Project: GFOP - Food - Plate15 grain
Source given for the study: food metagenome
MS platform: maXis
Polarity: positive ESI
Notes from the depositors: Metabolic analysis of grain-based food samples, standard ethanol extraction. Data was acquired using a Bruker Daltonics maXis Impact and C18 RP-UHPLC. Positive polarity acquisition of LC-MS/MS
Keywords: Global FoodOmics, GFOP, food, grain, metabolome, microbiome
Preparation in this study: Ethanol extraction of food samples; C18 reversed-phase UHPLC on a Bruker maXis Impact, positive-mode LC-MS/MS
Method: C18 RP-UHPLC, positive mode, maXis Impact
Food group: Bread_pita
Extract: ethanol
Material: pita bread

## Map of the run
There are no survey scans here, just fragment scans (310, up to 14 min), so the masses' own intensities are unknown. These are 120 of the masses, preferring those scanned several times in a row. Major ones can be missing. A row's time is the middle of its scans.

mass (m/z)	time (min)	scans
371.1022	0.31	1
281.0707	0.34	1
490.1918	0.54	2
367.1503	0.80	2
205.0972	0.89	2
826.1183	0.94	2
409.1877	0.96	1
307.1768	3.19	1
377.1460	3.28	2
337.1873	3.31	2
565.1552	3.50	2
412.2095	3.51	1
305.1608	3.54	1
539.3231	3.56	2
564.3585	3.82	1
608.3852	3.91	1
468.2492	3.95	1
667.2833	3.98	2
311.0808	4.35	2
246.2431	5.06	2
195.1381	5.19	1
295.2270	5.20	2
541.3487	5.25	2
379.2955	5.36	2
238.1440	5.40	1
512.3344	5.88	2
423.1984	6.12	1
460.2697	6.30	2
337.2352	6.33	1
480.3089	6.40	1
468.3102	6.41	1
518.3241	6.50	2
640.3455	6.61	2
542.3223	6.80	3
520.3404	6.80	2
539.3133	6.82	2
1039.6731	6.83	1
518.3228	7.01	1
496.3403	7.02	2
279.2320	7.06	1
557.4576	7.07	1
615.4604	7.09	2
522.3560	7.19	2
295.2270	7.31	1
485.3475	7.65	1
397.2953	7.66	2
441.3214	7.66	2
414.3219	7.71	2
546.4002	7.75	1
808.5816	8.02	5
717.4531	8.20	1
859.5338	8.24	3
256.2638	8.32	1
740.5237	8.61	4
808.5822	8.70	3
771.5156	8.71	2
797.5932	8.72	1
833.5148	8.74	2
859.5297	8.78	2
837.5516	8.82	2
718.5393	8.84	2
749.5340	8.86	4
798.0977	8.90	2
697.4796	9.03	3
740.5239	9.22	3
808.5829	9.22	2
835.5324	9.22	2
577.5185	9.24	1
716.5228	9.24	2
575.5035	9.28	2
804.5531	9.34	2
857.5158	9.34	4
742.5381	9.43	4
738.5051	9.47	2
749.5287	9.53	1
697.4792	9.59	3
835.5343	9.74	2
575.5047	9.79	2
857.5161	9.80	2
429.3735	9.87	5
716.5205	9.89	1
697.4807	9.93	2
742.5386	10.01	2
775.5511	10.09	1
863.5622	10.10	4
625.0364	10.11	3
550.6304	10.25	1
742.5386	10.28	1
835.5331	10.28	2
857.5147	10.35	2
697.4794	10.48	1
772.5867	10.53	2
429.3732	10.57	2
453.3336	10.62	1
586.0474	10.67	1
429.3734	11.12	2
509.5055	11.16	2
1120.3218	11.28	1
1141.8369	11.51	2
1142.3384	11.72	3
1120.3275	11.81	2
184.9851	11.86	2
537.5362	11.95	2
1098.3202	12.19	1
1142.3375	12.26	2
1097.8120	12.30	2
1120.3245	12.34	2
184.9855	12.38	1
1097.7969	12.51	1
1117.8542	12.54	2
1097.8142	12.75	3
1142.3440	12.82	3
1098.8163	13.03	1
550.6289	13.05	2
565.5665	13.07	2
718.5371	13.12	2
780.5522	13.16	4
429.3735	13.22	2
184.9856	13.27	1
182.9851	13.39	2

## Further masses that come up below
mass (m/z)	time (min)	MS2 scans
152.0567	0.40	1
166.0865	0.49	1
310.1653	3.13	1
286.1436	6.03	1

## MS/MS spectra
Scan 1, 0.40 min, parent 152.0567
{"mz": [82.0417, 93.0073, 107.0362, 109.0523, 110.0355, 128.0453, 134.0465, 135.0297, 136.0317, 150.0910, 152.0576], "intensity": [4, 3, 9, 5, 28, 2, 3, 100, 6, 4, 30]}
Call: C5H5N5O, seen as [M+H]+. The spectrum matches guanine, Nc1nc(=O)c2[nH]cnc2[nH]1 (MSI level 2). The spectrum does not separate it from Isoguanine (Nc1nc(=O)[nH]c2nc[nH]c12). Class: Organoheterocyclic compounds / Imidazopyrimidines.
Annotated peaks: 110.0355 C4H4N3O+ (loss of CH2N2) | 134.0465 C5H4N5+ (loss of H2O) | 135.0297 C5H3N4O+ (loss of NH3) | 152.0576 C5H6N5O+ precursor

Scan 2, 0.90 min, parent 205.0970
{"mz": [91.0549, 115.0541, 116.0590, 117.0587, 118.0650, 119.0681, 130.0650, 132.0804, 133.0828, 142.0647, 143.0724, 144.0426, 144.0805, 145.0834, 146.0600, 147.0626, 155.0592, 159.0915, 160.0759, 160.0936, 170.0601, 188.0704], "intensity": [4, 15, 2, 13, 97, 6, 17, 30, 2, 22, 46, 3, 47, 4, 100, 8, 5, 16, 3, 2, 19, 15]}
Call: Neutral formula C11H12N2O2 ([M+H]+); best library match Tryptophan, SMILES c12ccccc1c(CC(N)C(=O)O)c[nH]2. Compound class: Indoles and derivatives.
Annotated peaks: 91.0549 C7H7+ | 115.0541 C9H7+ (loss of C2H6N2O2) | 118.0650 C8H8N+ (loss of C3H5NO2) | 130.0650 C9H8N+ indolylmethyl (quinolinium) | 132.0804 C9H10N+ (loss of C2H3NO2) | 142.0647 C10H8N+ (loss of CH5NO2) | 143.0724 C10H9N+• | 144.0805 C10H10N+ (loss of CH3NO2) | 146.0600 C9H8NO+ (loss of C2H5NO) | 159.0915 C10H11N2+ tryptophan immonium | 170.0601 C11H8NO+ (loss of H2O + NH3) | 188.0704 C11H10NO2+ (loss of NH3)

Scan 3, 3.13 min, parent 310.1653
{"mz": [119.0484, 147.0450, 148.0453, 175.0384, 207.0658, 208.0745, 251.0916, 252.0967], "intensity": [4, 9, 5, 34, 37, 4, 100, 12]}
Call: Sinapine, C16H24NO5, [M]+, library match (level 2). SMILES COc1cc(C=CC(=O)OCC[N+](C)(C)C)cc(OC)c1O. Class: Phenylpropanoids and polyketides / Cinnamic acids and derivatives.
Annotated peaks: 119.0484 C8H7O+ | 147.0450 C9H7O2+ coumaroyl acylium | 207.0658 C11H11O4+ | 251.0916 C13H15O5+ (loss of C3H9N)

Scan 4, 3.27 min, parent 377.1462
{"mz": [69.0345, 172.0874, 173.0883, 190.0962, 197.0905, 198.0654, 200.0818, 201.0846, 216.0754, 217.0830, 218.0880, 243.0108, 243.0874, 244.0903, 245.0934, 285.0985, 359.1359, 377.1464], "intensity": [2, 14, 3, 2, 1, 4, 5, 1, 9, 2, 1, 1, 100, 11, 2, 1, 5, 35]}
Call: [M+H]+, C17H20N4O6, Cc1cc2nc3c(O)nc(=O)nc-3n(CC(O)C(O)C(O)CO)c2cc1C, Riboflavin [level 2]. Class: Organoheterocyclic compounds > Pteridines and derivatives.
Annotated peaks: 69.0345 C4H5O+ | 172.0874 C10H10N3+ | 200.0818 C11H10N3O+ | 359.1359 C17H19N4O5+ (loss of H2O) | 377.1464 C17H21N4O6+ precursor

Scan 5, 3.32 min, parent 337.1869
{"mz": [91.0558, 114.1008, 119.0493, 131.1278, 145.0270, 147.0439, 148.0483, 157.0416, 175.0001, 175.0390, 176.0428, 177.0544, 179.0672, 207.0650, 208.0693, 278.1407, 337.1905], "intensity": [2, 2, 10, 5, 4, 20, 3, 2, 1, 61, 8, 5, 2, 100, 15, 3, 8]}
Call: Tentatively Sinapoylagmatine, COc1cc(C=CC(=O)NCCCCN=C(N)N)cc(OC)c1O (C16H24N4O4, [M+H]+). Likely class: Cinnamic acids and derivatives.
Annotated peaks: 119.0493 C8H7O+ | 147.0439 C9H7O2+ | 175.0390 C10H7O3+ | 177.0544 C10H9O3+ | 207.0650 C11H11O4+ | 337.1905 C16H25N4O4+ precursor
Chance of each structure for C16H24N4O4 [M+H]+: Sinapoylagmatine, COc1cc(C=CC(=O)NCCCCN=C(N)N)cc(OC)c1O 66% | not listed 34%

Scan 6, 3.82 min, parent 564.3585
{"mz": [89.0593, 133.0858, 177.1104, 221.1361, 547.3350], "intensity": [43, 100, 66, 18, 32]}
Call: Best structure, with high confidence: dodecaethylene glycol, OCCOCCOCCOCCOCCOCCOCCOCCOCCOCCOCCOCCO (C24H50O13, [M+NH4]+). Likely class: Organooxygen compounds.
Annotated peaks: 89.0593 C4H9O2+ | 133.0858 C6H13O3+ | 547.3350 C24H51O13+ (loss of NH3)
Chance of each structure for C24H50O13 [M+NH4]+: dodecaethylene glycol, OCCOCCOCCOCCOCCOCCOCCOCCOCCOCCOCCOCCO 94% | not listed 6%

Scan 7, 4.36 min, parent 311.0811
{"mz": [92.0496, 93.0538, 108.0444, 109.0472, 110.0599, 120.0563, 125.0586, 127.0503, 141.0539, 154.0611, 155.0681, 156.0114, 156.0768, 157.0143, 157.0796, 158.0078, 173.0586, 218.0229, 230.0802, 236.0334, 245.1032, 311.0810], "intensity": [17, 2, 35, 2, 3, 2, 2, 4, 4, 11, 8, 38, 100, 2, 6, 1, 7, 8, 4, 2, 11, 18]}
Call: [M+H]+ of C12H14N4O4S, probably Sulfadimethoxine, COc1cc(NS(=O)(=O)c2ccc(N)cc2)nc(OC)n1. Likely class: Benzene and substituted derivatives.
Annotated peaks: 92.0496 C6H6N+ | 108.0444 C6H6NO+ | 154.0611 C6H8N3O2+ | 156.0114 C6H6NO2S+ | 156.0768 C6H10N3O2+ | 218.0229 C6H8N3O4S+ (loss of C6H7N) | 245.1032 C12H13N4O2+ (loss of H2O2S) | 311.0810 C12H15N4O4S+ precursor
Chance of each structure for C12H14N4O4S [M+H]+: Sulfadimethoxine, COc1cc(NS(=O)(=O)c2ccc(N)cc2)nc(OC)n1 79% | sulphamoprine, COc1cc(OC)nc(NS(=O)(=O)c2ccc(N)cc2)n1 9% | Sulfadoxine, COc1ncnc(NS(=O)(=O)c2ccc(N)cc2)c1OC 5% | not listed 7%

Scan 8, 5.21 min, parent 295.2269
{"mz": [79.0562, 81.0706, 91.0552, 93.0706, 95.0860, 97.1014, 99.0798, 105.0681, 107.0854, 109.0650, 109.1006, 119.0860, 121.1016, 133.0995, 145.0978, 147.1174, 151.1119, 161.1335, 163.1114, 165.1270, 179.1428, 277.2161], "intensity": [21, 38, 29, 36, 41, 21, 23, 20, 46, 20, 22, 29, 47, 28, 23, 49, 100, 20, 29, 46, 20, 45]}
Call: Tentatively the lipid FA 18:3;O (C18H30O3, [M+H]+).
Annotated peaks: 81.0706 C6H9+ | 91.0552 C7H7+ | 93.0706 C7H9+ | 95.0860 C7H11+ | 97.1014 C7H13+ | 99.0798 C6H11O+ | 107.0854 C8H11+ | 109.0650 C7H9O+ | 109.1006 C8H13+ | 119.0860 C9H11+ | 121.1016 C9H13+ | 147.1174 C11H15+ | 151.1119 C10H15O+ | 161.1335 C12H17+ | 163.1114 C11H15O+ | 165.1270 C11H17O+ | 179.1428 C12H19O+ | 277.2161 C18H29O2+ (loss of H2O)

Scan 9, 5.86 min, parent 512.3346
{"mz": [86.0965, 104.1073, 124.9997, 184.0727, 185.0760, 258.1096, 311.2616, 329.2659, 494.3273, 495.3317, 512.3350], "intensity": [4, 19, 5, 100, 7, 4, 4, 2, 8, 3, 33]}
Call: Tentatively the lipid LPC 16:0;O (C24H50NO8P, [M+H]+).
Annotated peaks: 104.1073 C5H14NO+ | 124.9997 C2H6O4P+ | 184.0727 C5H15NO4P+ | 512.3350 C24H51NO8P+ precursor

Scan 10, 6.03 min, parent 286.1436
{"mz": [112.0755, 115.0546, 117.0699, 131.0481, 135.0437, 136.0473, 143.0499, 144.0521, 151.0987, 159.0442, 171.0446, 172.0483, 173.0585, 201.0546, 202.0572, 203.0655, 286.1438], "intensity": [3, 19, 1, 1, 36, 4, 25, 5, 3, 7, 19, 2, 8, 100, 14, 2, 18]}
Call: C17H19NO3, seen as [M+H]+. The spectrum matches Piperine, O=C(C=CC=Cc1ccc2c(c1)OCO2)N1CCCCC1 (MSI level 2). (Alkaloids and derivatives).
Annotated peaks: 112.0755 C6H10NO+ | 115.0546 C9H7+ | 117.0699 C9H9+ | 135.0437 C8H7O2+ | 143.0499 C10H7O+ | 159.0442 C10H7O2+ | 171.0446 C11H7O2+ | 201.0546 C12H9O3+ (loss of C5H11N) | 286.1438 C17H20NO3+ precursor

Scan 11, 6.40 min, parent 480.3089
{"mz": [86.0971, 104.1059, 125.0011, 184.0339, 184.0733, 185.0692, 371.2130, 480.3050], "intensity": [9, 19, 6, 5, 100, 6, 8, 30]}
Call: LPC 15:1, C23H46NO7P, [M+H]+; lysophosphatidylcholine by its class-specific fragments.
Annotated peaks: 86.0971 C5H12N+ | 184.0733 C5H15NO4P+ | 480.3050 C23H47NO7P+ precursor

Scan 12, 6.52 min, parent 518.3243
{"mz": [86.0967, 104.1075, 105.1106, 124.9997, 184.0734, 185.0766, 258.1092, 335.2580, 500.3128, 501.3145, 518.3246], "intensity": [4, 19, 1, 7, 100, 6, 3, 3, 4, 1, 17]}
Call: lysophosphatidylcholine; LPC 18:3; C26H48NO7P; [M+H]+.
Annotated peaks: 86.0967 C5H12N+ | 104.1075 C5H14NO+ | 124.9997 C2H6O4P+ | 184.0734 C5H15NO4P+ | 518.3246 C26H49NO7P+ precursor

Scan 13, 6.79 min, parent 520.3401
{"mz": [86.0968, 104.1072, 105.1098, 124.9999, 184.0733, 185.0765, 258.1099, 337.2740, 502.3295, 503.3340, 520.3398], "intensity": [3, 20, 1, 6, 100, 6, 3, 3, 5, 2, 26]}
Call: Level 3: LPC 18:2 | C26H50NO7P | [M+H]+.
Annotated peaks: 104.1072 C5H14NO+ | 124.9999 C2H6O4P+ | 184.0733 C5H15NO4P+ | 502.3295 C26H49NO6P+ (loss of H2O) | 520.3398 C26H51NO7P+ precursor

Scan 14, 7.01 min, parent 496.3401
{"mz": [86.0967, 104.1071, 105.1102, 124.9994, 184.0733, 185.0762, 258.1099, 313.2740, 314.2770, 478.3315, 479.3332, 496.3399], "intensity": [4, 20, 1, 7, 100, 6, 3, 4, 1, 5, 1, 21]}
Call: [M+H]+ of LPC 16:0, C24H50NO7P (rule-based lipid annotation). The spectrum gives chain length, not branching or attachment site.
Annotated peaks: 104.1071 C5H14NO+ | 124.9994 C2H6O4P+ | 184.0733 C5H15NO4P+ | 313.2740 C19H37O3+ | 478.3315 C24H49NO6P+ (loss of H2O) | 496.3399 C24H51NO7P+ precursor

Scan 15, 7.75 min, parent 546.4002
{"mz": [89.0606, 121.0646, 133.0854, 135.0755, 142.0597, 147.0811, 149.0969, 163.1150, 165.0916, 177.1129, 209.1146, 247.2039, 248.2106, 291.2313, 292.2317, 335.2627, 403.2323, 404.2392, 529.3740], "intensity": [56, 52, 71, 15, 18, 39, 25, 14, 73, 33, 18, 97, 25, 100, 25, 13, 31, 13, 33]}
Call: Tentatively CCCCCCCCCc1ccc(OCCOCCOCCOCCOCCOCCOCCO)cc1 or a related isomer (C29H52O8, [M+NH4]+).
Annotated peaks: 121.0646 C8H9O+ | 147.0811 C10H11O+ | 149.0969 C10H13O+ | 165.0916 C10H13O2+ | 291.2313 C19H31O2+ | 403.2323 C20H35O8+ | 529.3740 C29H53O8+ (loss of NH3)
Chance of each structure for C29H52O8 [M+NH4]+: CCCCCCCCCc1ccc(OCCOCCOCCOCCOCCOCCOCCO)cc1 22% | CCCCCCC(C)(C)c1ccc(OCCOCCOCCOCCOCCOCCOCCO)cc1 18% | not listed 60%

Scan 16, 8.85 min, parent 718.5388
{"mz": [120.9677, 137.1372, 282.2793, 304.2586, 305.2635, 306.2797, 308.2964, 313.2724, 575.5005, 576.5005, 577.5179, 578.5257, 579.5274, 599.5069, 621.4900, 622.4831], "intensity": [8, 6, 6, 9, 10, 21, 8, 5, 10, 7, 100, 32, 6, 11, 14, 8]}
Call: Lipid: PE 34:1 (C39H76NO8P, [M+H]+). Only the total of carbons and double bonds is known.
Annotated peaks: 120.9677 C2H2O4P+ | 282.2793 C18H36NO+ | 306.2797 C20H36NO+ | 308.2964 C20H38NO+ | 576.5005 C36H66NO4+ | 577.5179 C37H69O4+ | 578.5257 C33H73NO4P+ | 621.4900 C37H68NO4P+• | 622.4831 C33H69NO7P+ (loss of C6H8O)

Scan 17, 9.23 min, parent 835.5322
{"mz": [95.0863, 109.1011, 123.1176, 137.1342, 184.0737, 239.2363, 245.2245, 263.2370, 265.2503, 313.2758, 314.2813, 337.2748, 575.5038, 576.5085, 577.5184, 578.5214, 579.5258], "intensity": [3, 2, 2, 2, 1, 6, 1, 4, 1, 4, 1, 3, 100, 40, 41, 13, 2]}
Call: Tentatively the lipid PI 34:2 (C43H79O13P, [M+H]+).
Annotated peaks: 239.2363 C16H31O+ | 575.5038 C37H67O4+ | 577.5184 C37H69O4+

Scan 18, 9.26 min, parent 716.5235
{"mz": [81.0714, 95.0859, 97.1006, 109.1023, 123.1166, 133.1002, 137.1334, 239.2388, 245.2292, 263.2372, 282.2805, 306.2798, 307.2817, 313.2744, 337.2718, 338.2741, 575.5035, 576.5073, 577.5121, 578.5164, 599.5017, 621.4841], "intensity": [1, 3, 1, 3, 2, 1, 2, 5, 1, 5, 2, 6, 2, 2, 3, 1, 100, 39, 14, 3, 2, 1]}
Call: Lipid: PE 34:2 (C39H74NO8P, [M+H]+).
Annotated peaks: 263.2372 C18H31O+ | 306.2798 C20H36NO+ | 575.5035 C37H67O4+

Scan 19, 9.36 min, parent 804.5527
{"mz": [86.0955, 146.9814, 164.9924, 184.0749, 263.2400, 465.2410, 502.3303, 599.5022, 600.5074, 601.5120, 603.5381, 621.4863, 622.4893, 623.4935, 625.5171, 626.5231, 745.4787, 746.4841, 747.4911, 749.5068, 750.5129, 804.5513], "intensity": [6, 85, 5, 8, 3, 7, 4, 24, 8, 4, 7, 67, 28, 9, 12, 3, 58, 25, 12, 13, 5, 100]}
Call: Tentatively the lipid PC 36:4 (C44H80NO8P, [M+Na]+).
Annotated peaks: 86.0955 C5H12N+ | 146.9814 C2H5NaO4P+ | 164.9924 C2H7NaO5P+ | 465.2410 C25H38O6P+ | 502.3303 C26H49NO6P+ | 745.4787 C41H71NaO8P+ (loss of C3H9N) | 804.5513 C44H80NNaO8P+ precursor

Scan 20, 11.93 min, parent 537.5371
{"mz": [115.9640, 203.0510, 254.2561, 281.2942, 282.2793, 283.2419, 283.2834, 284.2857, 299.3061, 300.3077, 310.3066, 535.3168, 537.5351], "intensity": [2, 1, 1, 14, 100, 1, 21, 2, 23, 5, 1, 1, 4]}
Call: Tentatively N-[2-(hexadecanoylamino)ethyl]hexadecanamide, CCCCCCCCCCCCCCCC(=O)NCCNC(=O)CCCCCCCCCCCCCCC or a related isomer (C34H68N2O2, [M+H]+). Likely class: Fatty Acyls.
Annotated peaks: 282.2793 C18H36NO+ | 299.3061 C18H39N2O+ | 537.5351 C34H69N2O2+ precursor

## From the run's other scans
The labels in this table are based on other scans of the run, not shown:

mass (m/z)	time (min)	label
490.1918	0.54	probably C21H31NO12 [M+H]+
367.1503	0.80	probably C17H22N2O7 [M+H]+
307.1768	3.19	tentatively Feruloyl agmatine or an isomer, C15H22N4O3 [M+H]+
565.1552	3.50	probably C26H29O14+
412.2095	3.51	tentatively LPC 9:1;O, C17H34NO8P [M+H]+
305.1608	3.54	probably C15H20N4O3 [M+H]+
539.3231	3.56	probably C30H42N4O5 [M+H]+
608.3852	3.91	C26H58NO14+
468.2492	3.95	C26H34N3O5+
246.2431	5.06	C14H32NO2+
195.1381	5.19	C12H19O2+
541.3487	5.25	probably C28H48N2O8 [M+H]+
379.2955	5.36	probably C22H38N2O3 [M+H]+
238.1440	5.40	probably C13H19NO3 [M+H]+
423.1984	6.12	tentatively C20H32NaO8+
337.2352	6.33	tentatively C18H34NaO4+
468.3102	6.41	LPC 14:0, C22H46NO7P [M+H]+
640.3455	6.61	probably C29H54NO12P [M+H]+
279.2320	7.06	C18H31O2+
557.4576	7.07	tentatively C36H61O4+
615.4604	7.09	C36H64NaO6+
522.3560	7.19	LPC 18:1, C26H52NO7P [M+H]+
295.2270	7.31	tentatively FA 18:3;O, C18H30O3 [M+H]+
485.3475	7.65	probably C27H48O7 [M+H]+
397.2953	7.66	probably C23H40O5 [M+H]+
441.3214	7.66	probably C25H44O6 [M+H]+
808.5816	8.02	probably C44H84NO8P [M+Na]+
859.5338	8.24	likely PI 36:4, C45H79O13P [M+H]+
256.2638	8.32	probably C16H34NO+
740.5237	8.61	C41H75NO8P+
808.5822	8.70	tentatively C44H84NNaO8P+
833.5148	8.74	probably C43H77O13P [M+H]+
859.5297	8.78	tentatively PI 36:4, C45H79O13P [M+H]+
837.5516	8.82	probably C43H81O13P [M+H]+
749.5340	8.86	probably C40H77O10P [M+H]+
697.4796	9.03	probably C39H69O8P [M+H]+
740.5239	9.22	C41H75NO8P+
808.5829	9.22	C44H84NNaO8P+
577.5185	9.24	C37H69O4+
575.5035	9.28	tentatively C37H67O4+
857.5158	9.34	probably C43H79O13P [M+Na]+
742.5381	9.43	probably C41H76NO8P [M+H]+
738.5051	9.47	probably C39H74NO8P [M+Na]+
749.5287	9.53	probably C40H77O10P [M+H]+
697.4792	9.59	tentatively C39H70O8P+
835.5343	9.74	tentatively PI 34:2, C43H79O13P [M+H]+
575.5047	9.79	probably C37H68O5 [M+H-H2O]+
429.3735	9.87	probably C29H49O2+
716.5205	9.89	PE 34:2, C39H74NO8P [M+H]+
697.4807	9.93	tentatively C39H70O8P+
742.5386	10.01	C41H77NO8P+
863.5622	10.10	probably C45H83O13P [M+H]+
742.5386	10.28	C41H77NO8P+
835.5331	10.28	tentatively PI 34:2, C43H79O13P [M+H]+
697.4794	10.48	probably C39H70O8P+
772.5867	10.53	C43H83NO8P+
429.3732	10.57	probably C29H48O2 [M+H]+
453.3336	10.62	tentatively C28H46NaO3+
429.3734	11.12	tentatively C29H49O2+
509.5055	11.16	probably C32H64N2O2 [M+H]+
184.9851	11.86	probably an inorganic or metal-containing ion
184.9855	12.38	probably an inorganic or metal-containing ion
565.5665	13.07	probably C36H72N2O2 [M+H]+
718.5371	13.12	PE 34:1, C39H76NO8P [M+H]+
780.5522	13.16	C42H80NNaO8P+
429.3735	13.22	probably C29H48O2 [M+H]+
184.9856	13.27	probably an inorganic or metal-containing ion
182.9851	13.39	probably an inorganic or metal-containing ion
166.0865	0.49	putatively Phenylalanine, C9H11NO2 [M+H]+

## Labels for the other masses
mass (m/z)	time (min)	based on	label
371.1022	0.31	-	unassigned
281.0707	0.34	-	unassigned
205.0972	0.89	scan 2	putatively Tryptophan, C11H12N2O2 [M+H]+
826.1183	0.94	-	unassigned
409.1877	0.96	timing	probably [2M+H]+ of the molecule that gives 205.0972 (putatively Tryptophan)
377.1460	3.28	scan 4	putatively Riboflavin, C17H20N4O6 [M+H]+
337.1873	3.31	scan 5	tentatively Sinapoylagmatine, C16H24N4O4 [M+H]+
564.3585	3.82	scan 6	dodecaethylene glycol, C24H50O13 [M+NH4]+, usually a lab contaminant
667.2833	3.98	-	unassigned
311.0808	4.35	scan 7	likely Sulfadimethoxine, C12H14N4O4S [M+H]+, often an added standard
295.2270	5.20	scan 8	tentatively FA 18:3;O, C18H30O3 [M+H]+
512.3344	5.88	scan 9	tentatively LPC 16:0;O, C24H50NO8P [M+H]+
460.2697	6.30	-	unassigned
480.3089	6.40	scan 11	LPC 15:1, C23H46NO7P [M+H]+
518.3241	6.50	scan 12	LPC 18:3, C26H48NO7P [M+H]+
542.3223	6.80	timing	probably [M+Na]+ of the molecule that gives 520.3404 (LPC 18:2)
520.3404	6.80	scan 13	LPC 18:2, C26H50NO7P [M+H]+
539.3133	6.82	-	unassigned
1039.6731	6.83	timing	probably [2M+H]+ of the molecule that gives 520.3404 (LPC 18:2)
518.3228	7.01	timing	probably [M+Na]+ of the molecule that gives 496.3403 (LPC 16:0)
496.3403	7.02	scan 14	LPC 16:0, C24H50NO7P [M+H]+
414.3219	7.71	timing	probably [M+NH4]+ of the molecule that gives 397.2953 (C23H40O5)
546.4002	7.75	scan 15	tentatively CCCCCCCCCc1ccc(OCCOCCOCCOCCOCCOCCOCCO)cc1 or an isomer, C29H52O8 [M+NH4]+, usually a lab contaminant
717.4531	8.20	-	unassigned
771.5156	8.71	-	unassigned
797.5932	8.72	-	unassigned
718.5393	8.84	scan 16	PE 34:1, C39H76NO8P [M+H]+
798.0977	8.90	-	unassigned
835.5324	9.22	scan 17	tentatively PI 34:2, C43H79O13P [M+H]+
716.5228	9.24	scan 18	PE 34:2, C39H74NO8P [M+H]+
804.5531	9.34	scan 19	tentatively PC 36:4, C44H80NO8P [M+Na]+
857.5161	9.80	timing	probably [M+Na]+ of the molecule that gives 835.5343 (tentatively PI 34:2)
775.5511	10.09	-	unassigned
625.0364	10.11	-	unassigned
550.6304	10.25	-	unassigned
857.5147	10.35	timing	probably [M+Na]+ of the molecule that gives 835.5331 (tentatively PI 34:2)
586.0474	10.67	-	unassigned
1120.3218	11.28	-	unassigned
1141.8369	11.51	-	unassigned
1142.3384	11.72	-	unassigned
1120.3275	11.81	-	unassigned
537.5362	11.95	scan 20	tentatively N-[2-(hexadecanoylamino)ethyl]hexadecanamide or an isomer, C34H68N2O2 [M+H]+, usually a lab contaminant
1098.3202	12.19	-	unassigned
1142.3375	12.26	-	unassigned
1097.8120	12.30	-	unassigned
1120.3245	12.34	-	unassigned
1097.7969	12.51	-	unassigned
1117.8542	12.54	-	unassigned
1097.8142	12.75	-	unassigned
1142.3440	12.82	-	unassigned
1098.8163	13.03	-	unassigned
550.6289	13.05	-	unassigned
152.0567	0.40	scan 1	putatively guanine or an isomer, C5H5N5O [M+H]+
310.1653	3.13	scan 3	putatively Sinapine, C16H24NO5 [M]+
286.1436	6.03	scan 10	putatively Piperine, C17H19NO3 [M+H]+

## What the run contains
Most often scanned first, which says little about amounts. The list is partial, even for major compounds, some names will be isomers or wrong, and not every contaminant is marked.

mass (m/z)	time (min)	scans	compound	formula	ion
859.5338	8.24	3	likely PI 36:4	C45H79O13P	[M+H]+
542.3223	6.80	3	LPC 18:2	C26H50NO7P	probably [M+Na]+
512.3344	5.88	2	tentatively LPC 16:0;O	C24H50NO8P	[M+H]+
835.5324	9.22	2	tentatively PI 34:2	C43H79O13P	[M+H]+
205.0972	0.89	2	putatively Tryptophan	C11H12N2O2	[M+H]+
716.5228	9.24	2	PE 34:2	C39H74NO8P	[M+H]+
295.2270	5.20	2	tentatively FA 18:3;O	C18H30O3	[M+H]+
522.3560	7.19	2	LPC 18:1	C26H52NO7P	[M+H]+
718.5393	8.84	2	PE 34:1	C39H76NO8P	[M+H]+
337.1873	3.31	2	tentatively Sinapoylagmatine	C16H24N4O4	[M+H]+
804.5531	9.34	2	tentatively PC 36:4	C44H80NO8P	[M+Na]+
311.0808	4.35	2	likely Sulfadimethoxine, often an added standard	C12H14N4O4S	[M+H]+
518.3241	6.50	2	LPC 18:3	C26H48NO7P	[M+H]+
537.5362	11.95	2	tentatively N-[2-(hexadecanoylamino)ethyl]hexadecanamide or an isomer, usually a lab contaminant	C34H68N2O2	[M+H]+
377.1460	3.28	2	putatively Riboflavin	C17H20N4O6	[M+H]+
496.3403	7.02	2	LPC 16:0	C24H50NO7P	[M+H]+
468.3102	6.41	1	LPC 14:0	C22H46NO7P	[M+H]+
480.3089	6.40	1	LPC 15:1	C23H46NO7P	[M+H]+
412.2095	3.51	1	tentatively LPC 9:1;O	C17H34NO8P	[M+H]+
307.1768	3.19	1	tentatively Feruloyl agmatine or an isomer	C15H22N4O3	[M+H]+
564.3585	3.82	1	dodecaethylene glycol, usually a lab contaminant	C24H50O13	[M+NH4]+
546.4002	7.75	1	tentatively CCCCCCCCCc1ccc(OCCOCCOCCOCCOCCOCCOCCO)cc1 or an isomer, usually a lab contaminant	C29H52O8	[M+NH4]+
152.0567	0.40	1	putatively guanine or an isomer	C5H5N5O	[M+H]+
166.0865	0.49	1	putatively Phenylalanine	C9H11NO2	[M+H]+
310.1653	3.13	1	putatively Sinapine	C16H24NO5	[M]+
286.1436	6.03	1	putatively Piperine	C17H19NO3	[M+H]+